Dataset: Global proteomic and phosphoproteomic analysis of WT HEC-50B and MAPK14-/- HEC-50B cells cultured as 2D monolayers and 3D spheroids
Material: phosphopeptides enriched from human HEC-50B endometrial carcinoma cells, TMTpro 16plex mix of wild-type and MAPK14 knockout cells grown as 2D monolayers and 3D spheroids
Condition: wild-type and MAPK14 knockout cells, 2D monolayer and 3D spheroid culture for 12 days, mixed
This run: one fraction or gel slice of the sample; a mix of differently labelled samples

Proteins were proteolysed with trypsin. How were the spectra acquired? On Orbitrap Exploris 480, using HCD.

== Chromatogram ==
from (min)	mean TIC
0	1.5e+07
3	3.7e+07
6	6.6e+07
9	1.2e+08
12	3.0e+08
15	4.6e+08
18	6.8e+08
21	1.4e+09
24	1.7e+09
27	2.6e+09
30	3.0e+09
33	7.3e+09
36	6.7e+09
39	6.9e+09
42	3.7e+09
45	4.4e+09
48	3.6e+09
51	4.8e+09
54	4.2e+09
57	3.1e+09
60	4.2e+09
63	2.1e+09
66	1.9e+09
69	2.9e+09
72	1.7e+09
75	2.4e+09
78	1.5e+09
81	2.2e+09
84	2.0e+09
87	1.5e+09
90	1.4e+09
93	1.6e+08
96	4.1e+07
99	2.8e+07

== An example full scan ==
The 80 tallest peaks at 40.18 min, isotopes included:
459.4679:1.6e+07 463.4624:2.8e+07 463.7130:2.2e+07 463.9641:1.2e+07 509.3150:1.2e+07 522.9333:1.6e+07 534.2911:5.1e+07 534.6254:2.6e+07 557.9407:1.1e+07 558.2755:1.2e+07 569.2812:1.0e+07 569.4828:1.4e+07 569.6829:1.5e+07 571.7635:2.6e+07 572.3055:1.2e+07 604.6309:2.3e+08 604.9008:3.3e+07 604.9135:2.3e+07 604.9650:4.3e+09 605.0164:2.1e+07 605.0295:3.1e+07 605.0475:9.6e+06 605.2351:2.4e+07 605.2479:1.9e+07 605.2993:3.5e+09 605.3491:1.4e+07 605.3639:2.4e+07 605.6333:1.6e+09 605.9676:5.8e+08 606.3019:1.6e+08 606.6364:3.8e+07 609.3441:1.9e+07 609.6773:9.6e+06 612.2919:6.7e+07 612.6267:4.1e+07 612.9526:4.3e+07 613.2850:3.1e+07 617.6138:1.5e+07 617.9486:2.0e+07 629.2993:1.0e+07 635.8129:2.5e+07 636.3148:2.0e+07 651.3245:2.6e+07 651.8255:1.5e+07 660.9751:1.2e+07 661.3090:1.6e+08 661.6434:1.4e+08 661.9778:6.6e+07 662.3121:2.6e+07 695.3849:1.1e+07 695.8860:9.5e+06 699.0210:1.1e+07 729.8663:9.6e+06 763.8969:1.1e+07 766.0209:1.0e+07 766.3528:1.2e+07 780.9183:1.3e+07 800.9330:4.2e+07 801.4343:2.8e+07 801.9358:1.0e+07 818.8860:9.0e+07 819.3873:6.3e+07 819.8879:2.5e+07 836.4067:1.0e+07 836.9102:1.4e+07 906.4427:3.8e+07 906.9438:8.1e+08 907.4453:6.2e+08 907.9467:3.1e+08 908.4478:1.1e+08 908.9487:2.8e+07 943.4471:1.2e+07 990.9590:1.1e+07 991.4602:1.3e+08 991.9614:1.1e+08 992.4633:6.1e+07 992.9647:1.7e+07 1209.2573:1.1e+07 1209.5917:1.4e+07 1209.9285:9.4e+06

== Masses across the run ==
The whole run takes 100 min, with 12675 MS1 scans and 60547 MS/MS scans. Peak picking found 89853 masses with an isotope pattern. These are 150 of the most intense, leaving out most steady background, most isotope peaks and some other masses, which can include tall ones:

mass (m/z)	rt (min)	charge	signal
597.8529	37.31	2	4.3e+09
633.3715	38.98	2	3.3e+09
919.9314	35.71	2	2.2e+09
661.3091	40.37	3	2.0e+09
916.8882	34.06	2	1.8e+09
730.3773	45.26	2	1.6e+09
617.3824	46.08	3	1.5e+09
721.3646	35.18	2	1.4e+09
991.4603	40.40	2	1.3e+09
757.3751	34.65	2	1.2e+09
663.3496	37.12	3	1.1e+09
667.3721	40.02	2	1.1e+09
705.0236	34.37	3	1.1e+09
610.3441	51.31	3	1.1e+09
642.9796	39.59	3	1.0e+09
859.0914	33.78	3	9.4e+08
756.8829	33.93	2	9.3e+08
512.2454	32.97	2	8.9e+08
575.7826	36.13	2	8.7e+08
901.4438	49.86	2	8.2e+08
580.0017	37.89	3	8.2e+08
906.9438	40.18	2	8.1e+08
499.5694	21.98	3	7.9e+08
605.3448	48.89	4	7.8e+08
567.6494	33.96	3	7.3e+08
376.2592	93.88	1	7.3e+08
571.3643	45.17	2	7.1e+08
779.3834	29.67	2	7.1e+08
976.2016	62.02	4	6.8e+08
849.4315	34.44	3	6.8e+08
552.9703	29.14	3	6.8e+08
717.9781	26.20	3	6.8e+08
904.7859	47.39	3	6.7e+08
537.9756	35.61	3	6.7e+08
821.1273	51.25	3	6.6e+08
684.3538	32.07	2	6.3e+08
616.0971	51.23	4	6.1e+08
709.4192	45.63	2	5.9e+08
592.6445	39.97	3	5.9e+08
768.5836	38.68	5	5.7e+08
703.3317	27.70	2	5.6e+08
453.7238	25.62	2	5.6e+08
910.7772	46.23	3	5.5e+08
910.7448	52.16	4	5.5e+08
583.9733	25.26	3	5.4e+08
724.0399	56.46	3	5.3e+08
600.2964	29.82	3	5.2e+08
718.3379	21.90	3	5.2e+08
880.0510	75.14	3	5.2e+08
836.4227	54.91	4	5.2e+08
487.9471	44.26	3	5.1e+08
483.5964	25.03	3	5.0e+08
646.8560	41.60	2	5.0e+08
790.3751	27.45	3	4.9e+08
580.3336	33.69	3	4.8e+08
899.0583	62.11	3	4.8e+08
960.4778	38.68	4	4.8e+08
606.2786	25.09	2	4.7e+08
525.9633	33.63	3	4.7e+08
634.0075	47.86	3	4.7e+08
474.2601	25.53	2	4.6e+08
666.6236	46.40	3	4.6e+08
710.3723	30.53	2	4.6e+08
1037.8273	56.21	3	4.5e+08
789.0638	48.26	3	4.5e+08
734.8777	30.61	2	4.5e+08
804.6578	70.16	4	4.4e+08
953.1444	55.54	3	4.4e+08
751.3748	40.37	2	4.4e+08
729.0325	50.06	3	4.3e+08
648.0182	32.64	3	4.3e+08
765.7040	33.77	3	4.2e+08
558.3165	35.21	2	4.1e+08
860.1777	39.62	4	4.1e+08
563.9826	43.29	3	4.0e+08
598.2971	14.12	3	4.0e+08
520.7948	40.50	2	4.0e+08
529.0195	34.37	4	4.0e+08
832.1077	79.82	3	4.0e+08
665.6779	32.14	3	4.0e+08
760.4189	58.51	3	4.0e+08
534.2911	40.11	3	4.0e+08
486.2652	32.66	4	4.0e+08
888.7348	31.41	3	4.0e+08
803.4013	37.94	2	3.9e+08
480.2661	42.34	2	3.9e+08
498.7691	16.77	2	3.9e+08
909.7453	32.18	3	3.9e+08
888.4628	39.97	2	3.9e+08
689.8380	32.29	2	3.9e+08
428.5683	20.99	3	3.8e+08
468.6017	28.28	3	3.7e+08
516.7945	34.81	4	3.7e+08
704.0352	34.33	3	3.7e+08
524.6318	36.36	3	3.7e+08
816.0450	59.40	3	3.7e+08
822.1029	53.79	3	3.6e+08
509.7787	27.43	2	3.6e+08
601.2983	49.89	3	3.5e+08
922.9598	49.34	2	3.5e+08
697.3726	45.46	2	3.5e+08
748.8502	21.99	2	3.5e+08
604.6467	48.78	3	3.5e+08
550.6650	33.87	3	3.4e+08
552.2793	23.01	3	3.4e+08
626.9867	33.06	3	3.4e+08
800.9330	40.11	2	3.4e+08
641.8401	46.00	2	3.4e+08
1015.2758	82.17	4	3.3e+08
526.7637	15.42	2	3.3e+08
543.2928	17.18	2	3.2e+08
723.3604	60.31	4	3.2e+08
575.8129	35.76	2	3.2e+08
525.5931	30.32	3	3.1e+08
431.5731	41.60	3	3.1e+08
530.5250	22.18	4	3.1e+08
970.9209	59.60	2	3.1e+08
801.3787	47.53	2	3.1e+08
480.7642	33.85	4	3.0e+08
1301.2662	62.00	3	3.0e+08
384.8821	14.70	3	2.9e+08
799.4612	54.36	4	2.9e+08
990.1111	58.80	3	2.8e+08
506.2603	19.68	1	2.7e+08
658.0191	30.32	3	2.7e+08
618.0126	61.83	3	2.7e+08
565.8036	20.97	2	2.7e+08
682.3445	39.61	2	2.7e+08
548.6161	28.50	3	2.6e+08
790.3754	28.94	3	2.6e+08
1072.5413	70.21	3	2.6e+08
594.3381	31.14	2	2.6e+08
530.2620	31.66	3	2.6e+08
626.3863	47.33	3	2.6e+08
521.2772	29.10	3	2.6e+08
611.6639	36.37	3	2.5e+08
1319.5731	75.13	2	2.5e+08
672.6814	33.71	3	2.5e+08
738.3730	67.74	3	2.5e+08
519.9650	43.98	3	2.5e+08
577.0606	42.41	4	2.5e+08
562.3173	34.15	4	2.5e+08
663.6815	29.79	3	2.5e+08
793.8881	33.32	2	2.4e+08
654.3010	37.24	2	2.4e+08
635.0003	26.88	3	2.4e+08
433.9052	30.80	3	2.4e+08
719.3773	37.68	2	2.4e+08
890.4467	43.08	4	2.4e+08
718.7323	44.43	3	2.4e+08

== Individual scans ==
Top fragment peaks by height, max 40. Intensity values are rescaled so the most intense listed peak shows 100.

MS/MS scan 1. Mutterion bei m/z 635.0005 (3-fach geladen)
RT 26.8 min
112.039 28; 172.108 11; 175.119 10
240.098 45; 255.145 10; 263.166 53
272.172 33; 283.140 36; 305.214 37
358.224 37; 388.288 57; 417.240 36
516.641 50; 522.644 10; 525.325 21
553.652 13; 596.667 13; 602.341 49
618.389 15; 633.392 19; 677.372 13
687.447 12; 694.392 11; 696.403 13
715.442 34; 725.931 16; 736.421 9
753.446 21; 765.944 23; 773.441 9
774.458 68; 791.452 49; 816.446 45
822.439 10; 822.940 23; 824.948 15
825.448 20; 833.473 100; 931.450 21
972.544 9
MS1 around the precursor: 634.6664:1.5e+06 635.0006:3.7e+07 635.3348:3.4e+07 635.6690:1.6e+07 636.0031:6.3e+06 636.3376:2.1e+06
Annotation: 175.12 = y1+ +R, 272.17 = y2+ +P, 525.33 = y4+ +PR, 263.17 = y4++, 931.45 = y8+, 972.54 = b6+, 255.15 = y2-NH3+, 736.42 = y7-H3PO4+, 833.47 = y8-H3PO4+, 417.24 = y8-H3PO4++, 633.39 = y9-H3PO4++, 725.93 = y11-H3PO4++, 774.46 = y12-H3PO4++, 240.10 = b2-H2O+, 602.34 = parent-H3PO4+++, 283.14 = int(QPG), 618.39 = int(GQK[TMTpro]), 715.44 = int(PGQK[TMTpro]), 305.21 = intact tag
Proposed sequence: [Acetyl]-SQPGQK[TMTpro]PAAS[Phospho]PRPR - 0.99
From: Isoform 5 of Calpastatin (CAST, P20810-5)

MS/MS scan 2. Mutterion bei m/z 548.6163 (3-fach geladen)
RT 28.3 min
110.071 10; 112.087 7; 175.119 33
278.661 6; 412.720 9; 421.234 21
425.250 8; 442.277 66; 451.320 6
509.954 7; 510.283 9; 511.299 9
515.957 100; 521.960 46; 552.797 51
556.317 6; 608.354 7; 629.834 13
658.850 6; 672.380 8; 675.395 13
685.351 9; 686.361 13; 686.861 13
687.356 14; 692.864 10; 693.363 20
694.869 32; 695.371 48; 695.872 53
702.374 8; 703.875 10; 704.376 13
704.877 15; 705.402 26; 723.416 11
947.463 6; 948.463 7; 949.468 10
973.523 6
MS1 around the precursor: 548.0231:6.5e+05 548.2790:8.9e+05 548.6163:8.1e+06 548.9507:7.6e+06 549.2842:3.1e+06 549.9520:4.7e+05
Annotation: 175.12 = y1+ +R, 442.28 = y4+ +PGL, 556.32 = b3+ +[TMTpro]-GGH, 278.66 = b3++, 421.23 = b5++ +ER, 425.25 = y4-NH3+, 511.30 = y5-H3PO4+, 608.35 = y6-H3PO4+, 705.40 = y7-H3PO4+, 412.72 = b5-NH3++, 552.80 = b8-H3PO4++, 629.83 = b10-H3PO4++, 515.96 = parent-H3PO4+++, 110.07 = immonium H, 112.09 = immonium R-NH3
Proposed sequence: [TMTpro]-GGHERPPS[Phospho]PGLR - 0.99
From: Pleckstrin homology-like domain family B member 1 (PHLDB1, Q86UU1)

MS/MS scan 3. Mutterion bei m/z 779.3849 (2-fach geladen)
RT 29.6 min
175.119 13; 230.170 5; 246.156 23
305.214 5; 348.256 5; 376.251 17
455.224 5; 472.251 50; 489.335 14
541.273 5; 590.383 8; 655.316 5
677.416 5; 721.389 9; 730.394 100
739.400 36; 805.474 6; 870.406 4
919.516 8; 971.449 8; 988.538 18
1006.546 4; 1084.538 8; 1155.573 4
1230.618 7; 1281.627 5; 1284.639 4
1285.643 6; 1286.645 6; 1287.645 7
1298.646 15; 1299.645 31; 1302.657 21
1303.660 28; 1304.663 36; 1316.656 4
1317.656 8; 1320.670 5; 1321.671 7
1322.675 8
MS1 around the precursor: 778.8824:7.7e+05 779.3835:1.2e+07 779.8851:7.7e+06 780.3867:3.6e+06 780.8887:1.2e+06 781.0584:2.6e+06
Annotation: 175.12 = y1+ +R, 246.16 = y2+ +A, 472.25 = y4+ +PE, 376.25 = b1+ +[TMTpro]-A, 489.34 = b2+ +I, 590.38 = b3+ +T, 677.42 = b4+ +S, 805.47 = b5+ +Q, 919.52 = b6+ +N, 455.22 = y4-NH3+, 541.27 = y5-H3PO4+, 655.32 = y6-H3PO4+, 870.41 = y8-H3PO4+, 971.45 = y9-H3PO4+, 1084.54 = y10-H3PO4+, 988.54 = b7-H3PO4+, 348.26 = a1+, 730.39 = parent-H3PO4++, 305.21 = intact tag
Proposed sequence: [TMTpro]-AITSQNS[Phospho]PEAR - 0.99
From: Transcription elongation factor A protein 1 (TCEA1, P23193)

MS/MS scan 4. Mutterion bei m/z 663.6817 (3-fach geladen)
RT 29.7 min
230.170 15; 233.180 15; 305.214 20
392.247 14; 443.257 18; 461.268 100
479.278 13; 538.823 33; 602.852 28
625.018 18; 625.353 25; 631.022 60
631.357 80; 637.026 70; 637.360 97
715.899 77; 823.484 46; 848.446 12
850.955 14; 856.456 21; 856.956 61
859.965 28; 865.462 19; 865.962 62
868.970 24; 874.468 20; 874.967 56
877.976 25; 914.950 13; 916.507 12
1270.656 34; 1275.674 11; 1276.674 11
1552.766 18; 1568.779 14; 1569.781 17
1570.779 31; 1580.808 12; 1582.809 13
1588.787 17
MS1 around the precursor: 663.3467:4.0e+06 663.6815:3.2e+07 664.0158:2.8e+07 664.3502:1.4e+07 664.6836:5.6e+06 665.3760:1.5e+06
Annotation: 823.48 = y5+, 538.82 = y7++ +PR, 602.85 = y8++ +Q, 715.90 = y10++ +PE, 392.25 = b1+ +[TMTpro]-S, 461.27 = b2-H3PO4+, 631.02 = parent-H3PO4+++, 305.21 = intact tag, 631.36 = parent-H3PO4+++ isotope
Proposed sequence: [TMTpro]-SS[Phospho]PEQPRPSTSK[TMTpro] - 0.90
From: Protein PML (PML, P29590)

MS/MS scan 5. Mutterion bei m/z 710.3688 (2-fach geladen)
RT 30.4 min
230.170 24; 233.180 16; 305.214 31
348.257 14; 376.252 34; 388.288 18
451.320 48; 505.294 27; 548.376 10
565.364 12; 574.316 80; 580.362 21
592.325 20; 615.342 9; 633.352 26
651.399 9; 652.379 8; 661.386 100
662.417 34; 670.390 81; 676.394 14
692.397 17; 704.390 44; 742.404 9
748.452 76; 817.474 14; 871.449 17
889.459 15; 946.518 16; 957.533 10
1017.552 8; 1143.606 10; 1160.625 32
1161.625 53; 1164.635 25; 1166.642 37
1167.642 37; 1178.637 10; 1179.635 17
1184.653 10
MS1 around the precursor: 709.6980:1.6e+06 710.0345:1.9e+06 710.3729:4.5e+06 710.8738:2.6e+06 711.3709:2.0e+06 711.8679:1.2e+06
Annotation: 451.32 = y1+ +K[TMTpro], 580.36 = y2+ +E, 651.40 = y3+ +A, 748.45 = y4+ +P, 376.25 = b1+ +[TMTpro]-A, 505.29 = b2+ +E, 817.47 = y5-H3PO4+, 946.52 = y6-H3PO4+, 574.32 = b3-H3PO4+, 742.40 = b5-H3PO4+, 871.45 = b6-H3PO4+, 348.26 = a1+, 661.39 = parent-H3PO4++, 305.21 = intact tag
Proposed sequence: [TMTpro]-AES[Phospho]PAEK[TMTpro] - 0.90
From: Apoptotic chromatin condensation inducer in the nucleus (ACIN1, Q9UKV3)

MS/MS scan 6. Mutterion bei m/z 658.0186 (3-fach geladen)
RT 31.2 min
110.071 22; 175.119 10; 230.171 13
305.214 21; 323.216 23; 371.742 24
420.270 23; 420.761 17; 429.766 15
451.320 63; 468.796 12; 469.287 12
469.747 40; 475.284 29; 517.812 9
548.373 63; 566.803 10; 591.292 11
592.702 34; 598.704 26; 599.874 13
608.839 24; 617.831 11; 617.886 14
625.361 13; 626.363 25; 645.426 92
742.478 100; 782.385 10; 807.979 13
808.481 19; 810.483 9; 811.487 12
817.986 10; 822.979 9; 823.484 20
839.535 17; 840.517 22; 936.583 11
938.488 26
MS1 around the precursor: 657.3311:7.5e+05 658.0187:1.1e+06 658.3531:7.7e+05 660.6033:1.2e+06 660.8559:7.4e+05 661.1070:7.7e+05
Annotation: 451.32 = y1+ +K[TMTpro], 548.37 = y2+ +P, 645.43 = y3+ +P, 323.22 = y3++, 742.48 = y4+ +P, 371.74 = y4++, 839.54 = y5+ +P, 420.27 = y5++, 936.58 = y6+ +P, 468.80 = y6++, 938.49 = b5-H3PO4+, 469.75 = b5-H3PO4++, 566.80 = b7-H3PO4++, 625.36 = parent-H3PO4+++, 305.21 = intact tag
Proposed sequence: [TMTpro]-RRT[Phospho]AS[Phospho]PPPPPK[TMTpro] - 0.99
From: Serine/arginine repetitive matrix protein 1 (SRRM1, Q8IYB3)

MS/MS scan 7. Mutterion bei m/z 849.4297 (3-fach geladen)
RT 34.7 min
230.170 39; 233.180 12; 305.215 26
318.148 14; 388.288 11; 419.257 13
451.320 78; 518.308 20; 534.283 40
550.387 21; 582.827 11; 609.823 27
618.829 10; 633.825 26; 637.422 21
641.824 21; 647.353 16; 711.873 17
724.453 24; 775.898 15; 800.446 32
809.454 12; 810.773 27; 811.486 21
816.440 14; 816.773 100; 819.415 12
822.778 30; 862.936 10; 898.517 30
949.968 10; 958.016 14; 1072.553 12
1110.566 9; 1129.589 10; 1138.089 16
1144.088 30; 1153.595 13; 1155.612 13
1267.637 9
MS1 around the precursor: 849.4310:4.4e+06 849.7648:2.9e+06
Annotation: 451.32 = y1+ +K[TMTpro], 550.39 = y2+ +V, 637.42 = y3+ +S, 724.45 = y4+ +S, 811.49 = y5+ +S, 898.52 = y6+ +S, 1155.61 = y8+ +EQ, 419.26 = b1+ +[TMTpro]-N, 534.28 = b2+ +D, 1267.64 = y9-NH3+, 633.83 = y9-H2O++, 958.02 = y12-H3PO4++, 518.31 = b4-H3PO4++, 582.83 = b5-H3PO4++, 647.35 = b6-H3PO4++, 711.87 = b7-H3PO4++, 775.90 = b8-H3PO4++, 819.42 = b9-H3PO4++, 862.94 = b10-H3PO4++, 949.97 = b12-H3PO4++, 816.77 = parent-H3PO4+++, 305.22 = intact tag
Proposed sequence: [TMTpro]-NDK[TMTpro]S[Phospho]EEEQSSSSVK[TMTpro] - 0.99
From: Heterogeneous nuclear ribonucleoproteins C1/C2 (HNRNPC, P07910)

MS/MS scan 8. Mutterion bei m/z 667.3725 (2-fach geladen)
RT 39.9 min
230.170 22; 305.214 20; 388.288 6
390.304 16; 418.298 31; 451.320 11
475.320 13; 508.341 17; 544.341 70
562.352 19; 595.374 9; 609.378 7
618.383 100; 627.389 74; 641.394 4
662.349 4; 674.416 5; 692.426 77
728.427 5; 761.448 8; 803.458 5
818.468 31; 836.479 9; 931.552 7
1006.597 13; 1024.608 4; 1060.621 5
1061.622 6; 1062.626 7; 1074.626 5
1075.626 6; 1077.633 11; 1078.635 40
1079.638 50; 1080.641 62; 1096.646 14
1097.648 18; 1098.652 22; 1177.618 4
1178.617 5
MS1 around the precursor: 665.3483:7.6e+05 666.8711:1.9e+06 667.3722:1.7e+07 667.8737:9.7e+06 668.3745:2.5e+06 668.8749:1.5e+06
Annotation: 451.32 = y1+ +K[TMTpro], 508.34 = y2+ +G, 595.37 = y3+ +S, 692.43 = y4+ +P, 418.30 = b1+ +[TMTpro]-L, 475.32 = b2+ +G, 674.42 = y4-H2O+, 761.45 = y5-H3PO4+, 818.47 = y6-H3PO4+, 544.34 = b3-H3PO4+, 641.39 = b4-H3PO4+, 728.43 = b5-H3PO4+, 390.30 = a1+, 618.38 = parent-H3PO4++, 305.21 = intact tag
Proposed sequence: [TMTpro]-LGS[Phospho]PSGK[TMTpro] - 0.99
From: Neuroblast differentiation-associated protein AHNAK (AHNAK, Q09666)

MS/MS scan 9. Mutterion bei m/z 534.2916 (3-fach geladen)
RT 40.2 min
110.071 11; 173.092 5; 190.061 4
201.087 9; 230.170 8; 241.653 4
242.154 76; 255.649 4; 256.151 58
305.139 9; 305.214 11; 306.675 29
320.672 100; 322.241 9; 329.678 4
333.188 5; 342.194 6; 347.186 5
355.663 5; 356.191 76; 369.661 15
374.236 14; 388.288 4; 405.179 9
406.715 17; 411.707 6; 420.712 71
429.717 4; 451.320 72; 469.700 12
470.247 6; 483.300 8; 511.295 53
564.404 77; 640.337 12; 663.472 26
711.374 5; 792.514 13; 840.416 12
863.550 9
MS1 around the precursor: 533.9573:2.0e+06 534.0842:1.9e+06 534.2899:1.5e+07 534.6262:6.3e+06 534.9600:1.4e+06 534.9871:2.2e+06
Annotation: 451.32 = y1+ +K[TMTpro], 564.40 = y2+ +L, 663.47 = y3+ +V, 792.51 = y4+ +E, 863.55 = y5+ +A, 305.14 = b2++ +[TMTpro]-S[Phospho]H, 369.66 = b3++ +E, 405.18 = b4++ +A, 469.70 = b5++ +E, 511.30 = b2-H3PO4+, 256.15 = b2-H3PO4++, 640.34 = b3-H3PO4+, 320.67 = b3-H3PO4++, 711.37 = b4-H3PO4+, 356.19 = b4-H3PO4++, 840.42 = b5-H3PO4+, 420.71 = b5-H3PO4++, 470.25 = b6-H3PO4++, 173.09 = int(EA-CO), 201.09 = int(EA), 110.07 = immonium H, 305.21 = intact tag
Proposed sequence: [TMTpro]-S[Phospho]HEAEVLK[TMTpro] - 0.99
From: Stathmin (STMN1, P16949)

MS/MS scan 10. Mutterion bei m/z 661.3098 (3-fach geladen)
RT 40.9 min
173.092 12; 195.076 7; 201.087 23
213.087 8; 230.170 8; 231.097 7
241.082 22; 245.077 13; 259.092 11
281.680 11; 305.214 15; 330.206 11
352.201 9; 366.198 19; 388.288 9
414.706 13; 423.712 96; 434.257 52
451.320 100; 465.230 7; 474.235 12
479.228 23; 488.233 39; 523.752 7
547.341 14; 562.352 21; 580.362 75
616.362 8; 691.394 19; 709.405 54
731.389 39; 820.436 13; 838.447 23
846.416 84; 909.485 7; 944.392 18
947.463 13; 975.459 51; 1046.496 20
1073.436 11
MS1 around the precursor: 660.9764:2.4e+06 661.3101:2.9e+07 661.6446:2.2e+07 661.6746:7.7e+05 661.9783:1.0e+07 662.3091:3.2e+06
Annotation: 451.32 = y1+ +K[TMTpro], 580.36 = y2+ +E, 709.41 = y3+ +E, 838.45 = y4+ +E, 909.49 = y5+ +A, 434.26 = b1+ +[TMTpro]-E, 547.34 = b2+ +I, 944.39 = b5+ +S[Phospho]DD, 1073.44 = b6+ +E, 562.35 = y2-H2O+, 281.68 = y2-H2O++, 691.39 = y3-H2O+, 820.44 = y4-H2O+, 616.36 = b3-H3PO4+, 731.39 = b4-H3PO4+, 846.42 = b5-H3PO4+, 975.46 = b6-H3PO4+, 1046.50 = b7-H3PO4+, 173.09 = int(EA-CO), 201.09 = int(EA), 231.10 = int(EE-CO), 241.08 = int(EE-H2O), 245.08 = int(DE), 259.09 = int(EE), 305.21 = intact tag
Proposed sequence: [TMTpro]-EIS[Phospho]DDEAEEEK[TMTpro] - 0.99
From: Heat shock protein HSP 90-beta (HSP90AB1, P08238) (or a close relative)

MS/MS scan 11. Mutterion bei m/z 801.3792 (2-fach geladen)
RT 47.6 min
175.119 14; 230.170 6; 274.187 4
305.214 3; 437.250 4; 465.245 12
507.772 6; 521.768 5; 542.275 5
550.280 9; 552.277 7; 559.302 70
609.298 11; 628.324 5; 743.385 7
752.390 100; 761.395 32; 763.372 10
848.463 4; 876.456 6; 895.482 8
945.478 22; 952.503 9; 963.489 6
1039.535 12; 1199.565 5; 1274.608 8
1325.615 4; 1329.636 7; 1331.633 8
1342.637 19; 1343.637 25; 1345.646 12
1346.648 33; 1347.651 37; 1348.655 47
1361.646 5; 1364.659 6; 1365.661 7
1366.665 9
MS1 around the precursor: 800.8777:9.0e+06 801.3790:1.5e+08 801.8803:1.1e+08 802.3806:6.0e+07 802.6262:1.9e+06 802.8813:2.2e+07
Annotation: 175.12 = y1+ +R, 274.19 = y2+ +V, 559.30 = y5+ +PGM, 465.25 = b1+ +[TMTpro]-C[Carbamidomethyl], 552.28 = b2+ +S, 609.30 = b3+ +G, 763.37 = b5+ +PG, 876.46 = b6+ +L, 542.28 = y5-NH3+, 628.32 = y6-H3PO4+, 895.48 = y9-H3PO4+, 952.50 = y10-H3PO4+, 1039.54 = y11-H3PO4+, 945.48 = b7-H3PO4+, 437.25 = a1+, 848.46 = a6+, 752.39 = parent-H3PO4++, 305.21 = intact tag
Proposed sequence: [TMTpro]-C[Carbamidomethyl]SGPGLS[Phospho]PGMVR - 0.99
From: Filamin-A (FLNA, P21333)

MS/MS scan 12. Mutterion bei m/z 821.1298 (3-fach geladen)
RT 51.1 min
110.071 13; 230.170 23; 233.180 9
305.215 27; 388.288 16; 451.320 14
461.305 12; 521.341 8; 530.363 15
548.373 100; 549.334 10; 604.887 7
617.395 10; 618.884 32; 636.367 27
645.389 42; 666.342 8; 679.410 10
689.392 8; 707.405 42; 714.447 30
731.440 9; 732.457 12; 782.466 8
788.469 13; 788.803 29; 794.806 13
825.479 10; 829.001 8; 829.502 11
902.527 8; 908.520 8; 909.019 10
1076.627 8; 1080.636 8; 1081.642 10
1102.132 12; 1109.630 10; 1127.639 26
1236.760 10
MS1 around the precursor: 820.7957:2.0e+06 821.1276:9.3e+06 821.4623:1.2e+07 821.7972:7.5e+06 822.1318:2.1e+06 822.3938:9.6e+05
Annotation: 451.32 = y1+ +K[TMTpro], 548.37 = y2+ +P, 549.33 = b2+ +[TMTpro]-PF, 636.37 = b3+ +S, 707.41 = b4+ +A, 1236.76 = b6+ +PK[TMTpro], 618.88 = b6++, 731.44 = b8++ +PQ, 825.48 = b10++ +TS, 530.36 = y2-H2O+, 617.40 = y3-H3PO4+, 714.45 = y4-H3PO4+, 902.53 = y6-H3PO4+, 1127.64 = y8-H3PO4+, 829.00 = y10-H3PO4++, 689.39 = b4-H2O+, 908.52 = b12-H3PO4++, 521.34 = a2+, 679.41 = a4+, 788.47 = parent-H3PO4+++, 305.22 = intact tag, 788.80 = parent-H3PO4+++ isotope, 829.50 = y10-H3PO4++ isotope, 909.02 = b12-H3PO4++ isotope
Proposed sequence: [TMTpro]-PFSAPK[TMTpro]PQTSPS[Phospho]PK[TMTpro] - 0.95
From: Adenylyl cyclase-associated protein 1 (CAP1, Q01518)

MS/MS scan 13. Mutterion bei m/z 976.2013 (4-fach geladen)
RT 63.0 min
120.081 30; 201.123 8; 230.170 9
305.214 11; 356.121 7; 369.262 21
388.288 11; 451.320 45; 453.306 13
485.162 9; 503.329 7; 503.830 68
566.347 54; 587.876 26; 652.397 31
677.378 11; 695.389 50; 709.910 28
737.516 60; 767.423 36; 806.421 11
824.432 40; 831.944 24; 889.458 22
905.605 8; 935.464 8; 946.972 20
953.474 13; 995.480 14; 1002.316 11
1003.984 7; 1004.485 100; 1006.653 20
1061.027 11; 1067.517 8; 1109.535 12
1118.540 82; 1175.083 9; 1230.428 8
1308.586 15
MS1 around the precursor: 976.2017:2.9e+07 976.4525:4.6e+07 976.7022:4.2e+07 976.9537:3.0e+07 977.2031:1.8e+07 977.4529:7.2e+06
Annotation: 451.32 = y1+ +K[TMTpro], 566.35 = y2+ +D, 695.39 = y3+ +E, 824.43 = y4+ +E, 953.47 = y5+ +E, 1067.52 = y6+ +N, 737.52 = b1+ +[TMTpro]-K[TMTpro], 369.26 = b1++, 905.61 = b3+ +PA, 453.31 = b3++, 1006.65 = b4+ +T, 503.83 = b4++, 587.88 = b6++ +PA, 652.40 = b7++ +E, 709.91 = b8++ +D, 767.42 = b9++ +D, 831.94 = b10++ +E, 889.46 = b11++ +D, 946.97 = b12++ +D, 1004.49 = b13++ +D, 1061.03 = b14++ +I, 1118.54 = b15++ +D, 1175.08 = b16++ +L, 677.38 = y3-H2O+, 806.42 = y4-H2O+, 935.46 = y5-H2O+, 1308.59 = y9-H3PO4+, 995.48 = b13-H2O++, 1109.54 = b15-H2O++, 120.08 = immonium F, 305.21 = intact tag
Proposed sequence: [TMTpro]-K[TMTpro]PATPAEDDEDDDIDLFGS[Phospho]DNEEEDK[TMTpro] - 0.99
From: Elongation factor 1-delta (EEF1D, P29692)

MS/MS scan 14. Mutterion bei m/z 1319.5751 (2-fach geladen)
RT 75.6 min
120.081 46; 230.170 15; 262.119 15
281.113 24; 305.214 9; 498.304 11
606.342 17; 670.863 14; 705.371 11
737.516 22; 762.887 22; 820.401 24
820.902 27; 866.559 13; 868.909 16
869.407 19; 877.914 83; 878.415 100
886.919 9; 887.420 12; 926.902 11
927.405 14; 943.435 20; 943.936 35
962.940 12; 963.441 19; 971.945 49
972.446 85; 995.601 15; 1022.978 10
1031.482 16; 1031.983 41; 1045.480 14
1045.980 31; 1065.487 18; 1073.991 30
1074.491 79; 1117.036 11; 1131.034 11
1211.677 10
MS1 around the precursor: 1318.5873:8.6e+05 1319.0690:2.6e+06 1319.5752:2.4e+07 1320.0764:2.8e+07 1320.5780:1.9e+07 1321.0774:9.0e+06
Annotation: 281.11 = y2+ +FD, 737.52 = b1+ +[TMTpro]-K[TMTpro], 866.56 = b2+ +E, 995.60 = b3+ +E, 1211.68 = b5+ +SE, 926.90 = b10++, 762.89 = b8-H3PO4++, 820.40 = b9-H3PO4++, 877.91 = b10-H3PO4++, 943.44 = b11-H3PO4++, 971.95 = b12-H3PO4++, 1045.48 = b13-H3PO4++, 1073.99 = b14-H3PO4++, 262.12 = int(GFG), 120.08 = immonium F, 305.21 = intact tag, 820.90 = b9-H3PO4++ isotope, 878.42 = b10-H3PO4++ isotope, 927.41 = b10++ isotope, 943.94 = b11-H3PO4++ isotope, 972.45 = b12-H3PO4++ isotope, 1045.98 = b13-H3PO4++ isotope
Proposed sequence: [TMTpro]-K[TMTpro]EESEES[Phospho]DDDMGFGLFD - 0.99
From: Large ribosomal subunit protein P2 (RPLP2, P05387) (or a close relative)

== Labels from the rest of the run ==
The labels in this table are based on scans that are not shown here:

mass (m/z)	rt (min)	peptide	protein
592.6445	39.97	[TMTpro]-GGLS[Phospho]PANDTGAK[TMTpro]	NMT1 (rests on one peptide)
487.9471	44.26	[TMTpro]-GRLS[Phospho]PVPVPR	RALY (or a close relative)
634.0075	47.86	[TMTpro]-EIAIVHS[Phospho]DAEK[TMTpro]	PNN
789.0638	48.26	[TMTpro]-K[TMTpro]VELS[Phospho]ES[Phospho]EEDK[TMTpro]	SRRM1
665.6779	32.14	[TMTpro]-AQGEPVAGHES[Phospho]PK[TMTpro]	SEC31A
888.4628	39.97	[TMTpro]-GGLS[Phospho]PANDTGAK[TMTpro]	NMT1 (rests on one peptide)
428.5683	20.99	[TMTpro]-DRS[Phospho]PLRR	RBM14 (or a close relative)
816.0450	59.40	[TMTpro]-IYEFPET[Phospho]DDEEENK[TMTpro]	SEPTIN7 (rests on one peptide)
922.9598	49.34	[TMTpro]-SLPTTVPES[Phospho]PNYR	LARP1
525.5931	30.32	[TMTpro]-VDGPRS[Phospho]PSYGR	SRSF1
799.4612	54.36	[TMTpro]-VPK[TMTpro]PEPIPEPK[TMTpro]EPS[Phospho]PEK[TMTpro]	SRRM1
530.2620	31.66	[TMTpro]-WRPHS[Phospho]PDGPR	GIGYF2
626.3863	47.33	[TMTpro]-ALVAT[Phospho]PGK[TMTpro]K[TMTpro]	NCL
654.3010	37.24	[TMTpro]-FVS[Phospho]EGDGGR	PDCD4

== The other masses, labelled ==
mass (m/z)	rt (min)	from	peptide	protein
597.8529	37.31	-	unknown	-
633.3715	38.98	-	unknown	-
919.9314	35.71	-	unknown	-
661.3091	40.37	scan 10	[TMTpro]-EIS[Phospho]DDEAEEEK[TMTpro]	HSP90AB1 (or a close relative)
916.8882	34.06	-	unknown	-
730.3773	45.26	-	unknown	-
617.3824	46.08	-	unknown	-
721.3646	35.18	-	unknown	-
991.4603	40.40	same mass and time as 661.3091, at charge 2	[TMTpro]-EIS[Phospho]DDEAEEEK[TMTpro]	HSP90AB1 (or a close relative)
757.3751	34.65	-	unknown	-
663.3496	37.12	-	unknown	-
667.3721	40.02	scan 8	[TMTpro]-LGS[Phospho]PSGK[TMTpro]	AHNAK
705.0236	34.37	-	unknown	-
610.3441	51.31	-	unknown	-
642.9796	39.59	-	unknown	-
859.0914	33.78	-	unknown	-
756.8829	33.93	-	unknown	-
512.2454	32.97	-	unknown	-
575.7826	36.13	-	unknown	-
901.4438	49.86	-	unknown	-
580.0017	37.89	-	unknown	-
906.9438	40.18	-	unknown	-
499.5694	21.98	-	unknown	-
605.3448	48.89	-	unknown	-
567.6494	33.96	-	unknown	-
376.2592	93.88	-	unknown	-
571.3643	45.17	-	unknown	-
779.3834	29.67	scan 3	[TMTpro]-AITSQNS[Phospho]PEAR	TCEA1
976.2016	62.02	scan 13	[TMTpro]-K[TMTpro]PATPAEDDEDDDIDLFGS[Phospho]DNEEEDK[TMTpro]	EEF1D
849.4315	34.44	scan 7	[TMTpro]-NDK[TMTpro]S[Phospho]EEEQSSSSVK[TMTpro]	HNRNPC
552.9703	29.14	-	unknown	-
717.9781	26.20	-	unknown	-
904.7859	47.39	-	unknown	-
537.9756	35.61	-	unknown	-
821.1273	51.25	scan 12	[TMTpro]-PFSAPK[TMTpro]PQTSPS[Phospho]PK[TMTpro]	CAP1
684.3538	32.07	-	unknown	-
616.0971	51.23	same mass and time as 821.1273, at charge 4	[TMTpro]-PFSAPK[TMTpro]PQTSPS[Phospho]PK[TMTpro]	CAP1
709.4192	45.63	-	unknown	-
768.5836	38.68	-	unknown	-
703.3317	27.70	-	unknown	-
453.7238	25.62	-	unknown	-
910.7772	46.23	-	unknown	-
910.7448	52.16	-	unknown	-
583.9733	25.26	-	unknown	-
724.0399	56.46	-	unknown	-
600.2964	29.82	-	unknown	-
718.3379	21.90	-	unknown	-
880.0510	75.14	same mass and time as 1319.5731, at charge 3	[TMTpro]-K[TMTpro]EESEES[Phospho]DDDMGFGLFD	RPLP2 (or a close relative)
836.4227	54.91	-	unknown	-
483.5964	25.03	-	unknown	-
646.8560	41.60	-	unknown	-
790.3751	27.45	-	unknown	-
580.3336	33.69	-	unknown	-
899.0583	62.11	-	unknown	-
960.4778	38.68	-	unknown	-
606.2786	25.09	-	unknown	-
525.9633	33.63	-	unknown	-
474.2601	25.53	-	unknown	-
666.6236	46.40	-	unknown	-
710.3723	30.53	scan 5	[TMTpro]-AES[Phospho]PAEK[TMTpro]	ACIN1
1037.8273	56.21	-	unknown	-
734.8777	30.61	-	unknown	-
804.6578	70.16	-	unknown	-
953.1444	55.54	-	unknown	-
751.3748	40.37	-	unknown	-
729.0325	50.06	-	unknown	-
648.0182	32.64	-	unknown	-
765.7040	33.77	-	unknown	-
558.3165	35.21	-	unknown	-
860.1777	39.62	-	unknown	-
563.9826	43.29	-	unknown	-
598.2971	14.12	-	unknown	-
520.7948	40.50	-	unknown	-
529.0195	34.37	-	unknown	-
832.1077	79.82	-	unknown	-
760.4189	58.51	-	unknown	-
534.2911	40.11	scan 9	[TMTpro]-S[Phospho]HEAEVLK[TMTpro]	STMN1
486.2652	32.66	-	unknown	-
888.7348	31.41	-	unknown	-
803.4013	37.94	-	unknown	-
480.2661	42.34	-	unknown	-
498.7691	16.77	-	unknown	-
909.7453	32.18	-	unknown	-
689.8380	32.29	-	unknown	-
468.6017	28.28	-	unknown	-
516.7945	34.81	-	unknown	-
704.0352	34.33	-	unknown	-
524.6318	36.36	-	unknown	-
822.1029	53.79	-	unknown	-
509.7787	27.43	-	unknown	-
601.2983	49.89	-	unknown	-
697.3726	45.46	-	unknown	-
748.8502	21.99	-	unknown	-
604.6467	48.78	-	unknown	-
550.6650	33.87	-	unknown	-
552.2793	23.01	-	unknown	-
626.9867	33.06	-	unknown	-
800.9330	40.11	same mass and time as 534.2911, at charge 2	[TMTpro]-S[Phospho]HEAEVLK[TMTpro]	STMN1
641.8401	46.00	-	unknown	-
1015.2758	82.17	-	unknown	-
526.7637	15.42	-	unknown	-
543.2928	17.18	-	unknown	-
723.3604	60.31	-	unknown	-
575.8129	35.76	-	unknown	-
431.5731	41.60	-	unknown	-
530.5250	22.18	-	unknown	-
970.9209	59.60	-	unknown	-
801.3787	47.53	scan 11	[TMTpro]-C[Carbamidomethyl]SGPGLS[Phospho]PGMVR	FLNA
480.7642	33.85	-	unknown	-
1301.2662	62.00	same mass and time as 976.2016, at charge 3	[TMTpro]-K[TMTpro]PATPAEDDEDDDIDLFGS[Phospho]DNEEEDK[TMTpro]	EEF1D
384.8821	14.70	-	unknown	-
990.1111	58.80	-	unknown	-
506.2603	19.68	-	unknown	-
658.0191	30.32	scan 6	[TMTpro]-RRT[Phospho]AS[Phospho]PPPPPK[TMTpro]	SRRM1
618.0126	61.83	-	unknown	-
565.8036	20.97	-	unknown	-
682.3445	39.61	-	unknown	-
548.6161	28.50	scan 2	[TMTpro]-GGHERPPS[Phospho]PGLR	PHLDB1
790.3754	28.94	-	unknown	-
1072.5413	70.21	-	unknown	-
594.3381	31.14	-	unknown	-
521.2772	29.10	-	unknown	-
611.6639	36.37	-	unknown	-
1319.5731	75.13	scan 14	[TMTpro]-K[TMTpro]EESEES[Phospho]DDDMGFGLFD	RPLP2 (or a close relative)
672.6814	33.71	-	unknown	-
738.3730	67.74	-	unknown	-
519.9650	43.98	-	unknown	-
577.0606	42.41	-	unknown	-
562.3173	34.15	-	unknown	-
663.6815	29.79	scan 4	[TMTpro]-SS[Phospho]PEQPRPSTSK[TMTpro]	PML
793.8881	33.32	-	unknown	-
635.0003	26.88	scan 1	[Acetyl]-SQPGQK[TMTpro]PAAS[Phospho]PRPR	CAST
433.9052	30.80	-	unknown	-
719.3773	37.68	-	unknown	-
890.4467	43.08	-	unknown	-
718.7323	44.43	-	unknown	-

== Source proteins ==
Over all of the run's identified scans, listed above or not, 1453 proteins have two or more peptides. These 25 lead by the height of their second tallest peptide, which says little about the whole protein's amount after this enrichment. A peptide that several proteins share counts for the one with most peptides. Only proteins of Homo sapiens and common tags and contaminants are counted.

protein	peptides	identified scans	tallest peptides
Serine/arginine repetitive matrix protein 1 (SRRM1, Q8IYB3)	36	52	4.5e+08 2.9e+08 2.7e+08
Serine/arginine-rich splicing factor 9 (SRSF9, Q13242)	7	9	5.0e+08 2.2e+08 1.0e+08
Heat shock protein HSP 90-alpha (HSP90AA1, P07900)	11	17	1.6e+09 1.9e+08 1.6e+07
La-related protein 1 (LARP1, Q6PKG0)	9	14	3.5e+08 1.9e+08 1.2e+07
Elongation factor 1-delta (EEF1D, P29692)	10	17	6.8e+08 1.6e+08 2.6e+07
Pinin (PNN, Q9H307)	5	5	4.7e+08 1.5e+08 2.4e+07
Calnexin (CANX, P27824)	9	13	4.3e+09 1.4e+08 6.1e+07
Calcium-regulated heat-stable protein 1 (CARHSP1, Q9Y2V2)	4	4	1.9e+08 1.3e+08 5.4e+06
Filamin-A (FLNA, P21333)	20	27	3.1e+08 1.2e+08 8.0e+06
Nuclear ubiquitous casein and cyclin-dependent kinase substrate 1 (NUCKS1, Q9H1E3)	20	34	2.1e+09 1.1e+08 2.4e+07
RNA-binding protein 14 (RBM14, Q96PK6)	5	5	3.8e+08 1.1e+08 4.9e+07
Bcl-2-associated transcription factor 1 (BCLAF1, Q9NYF8)	23	28	6.8e+08 9.4e+07 2.6e+07
Forkhead box protein K1 (FOXK1, P85037)	11	14	1.1e+08 9.4e+07 6.8e+07
Heterogeneous nuclear ribonucleoprotein A1 (HNRNPA1, P09651) (or a close relative)	13	15	1.5e+08 9.0e+07 8.9e+06
Neuroblast differentiation-associated protein AHNAK (AHNAK, Q09666)	29	37	1.1e+09 8.5e+07 2.6e+07
Tubulin alpha-1B chain (TUBA1B, P68363) (or a close relative)	9	34	1.4e+08 8.1e+07 2.1e+07
Apoptotic chromatin condensation inducer in the nucleus (ACIN1, Q9UKV3)	14	16	4.6e+08 7.1e+07 3.0e+07
60 kDa heat shock protein, mitochondrial (HSPD1, P10809)	8	12	1.1e+08 6.9e+07 1.1e+07
RNA-binding protein 15 (RBM15, Q96T37)	10	12	9.7e+07 6.6e+07 6.0e+07
Protein PML (PML, P29590)	9	10	2.5e+08 6.1e+07 2.0e+07
Serine/arginine repetitive matrix protein 2 (SRRM2, Q9UQ35)	68	95	7.8e+07 5.9e+07 4.6e+07
Zinc finger CCCH domain-containing protein 13 (ZC3H13, Q5T200)	24	27	8.2e+07 5.4e+07 4.3e+07
Arginine-glutamic acid dipeptide repeats protein (RERE, Q9P2R6)	5	5	5.4e+07 5.1e+07 3.4e+06
Stathmin (STMN1, P16949)	3	4	4.0e+08 5.1e+07 5.8e+06
A-kinase anchor protein 12 (AKAP12, Q02952)	14	17	1.8e+08 5.0e+07 8.5e+06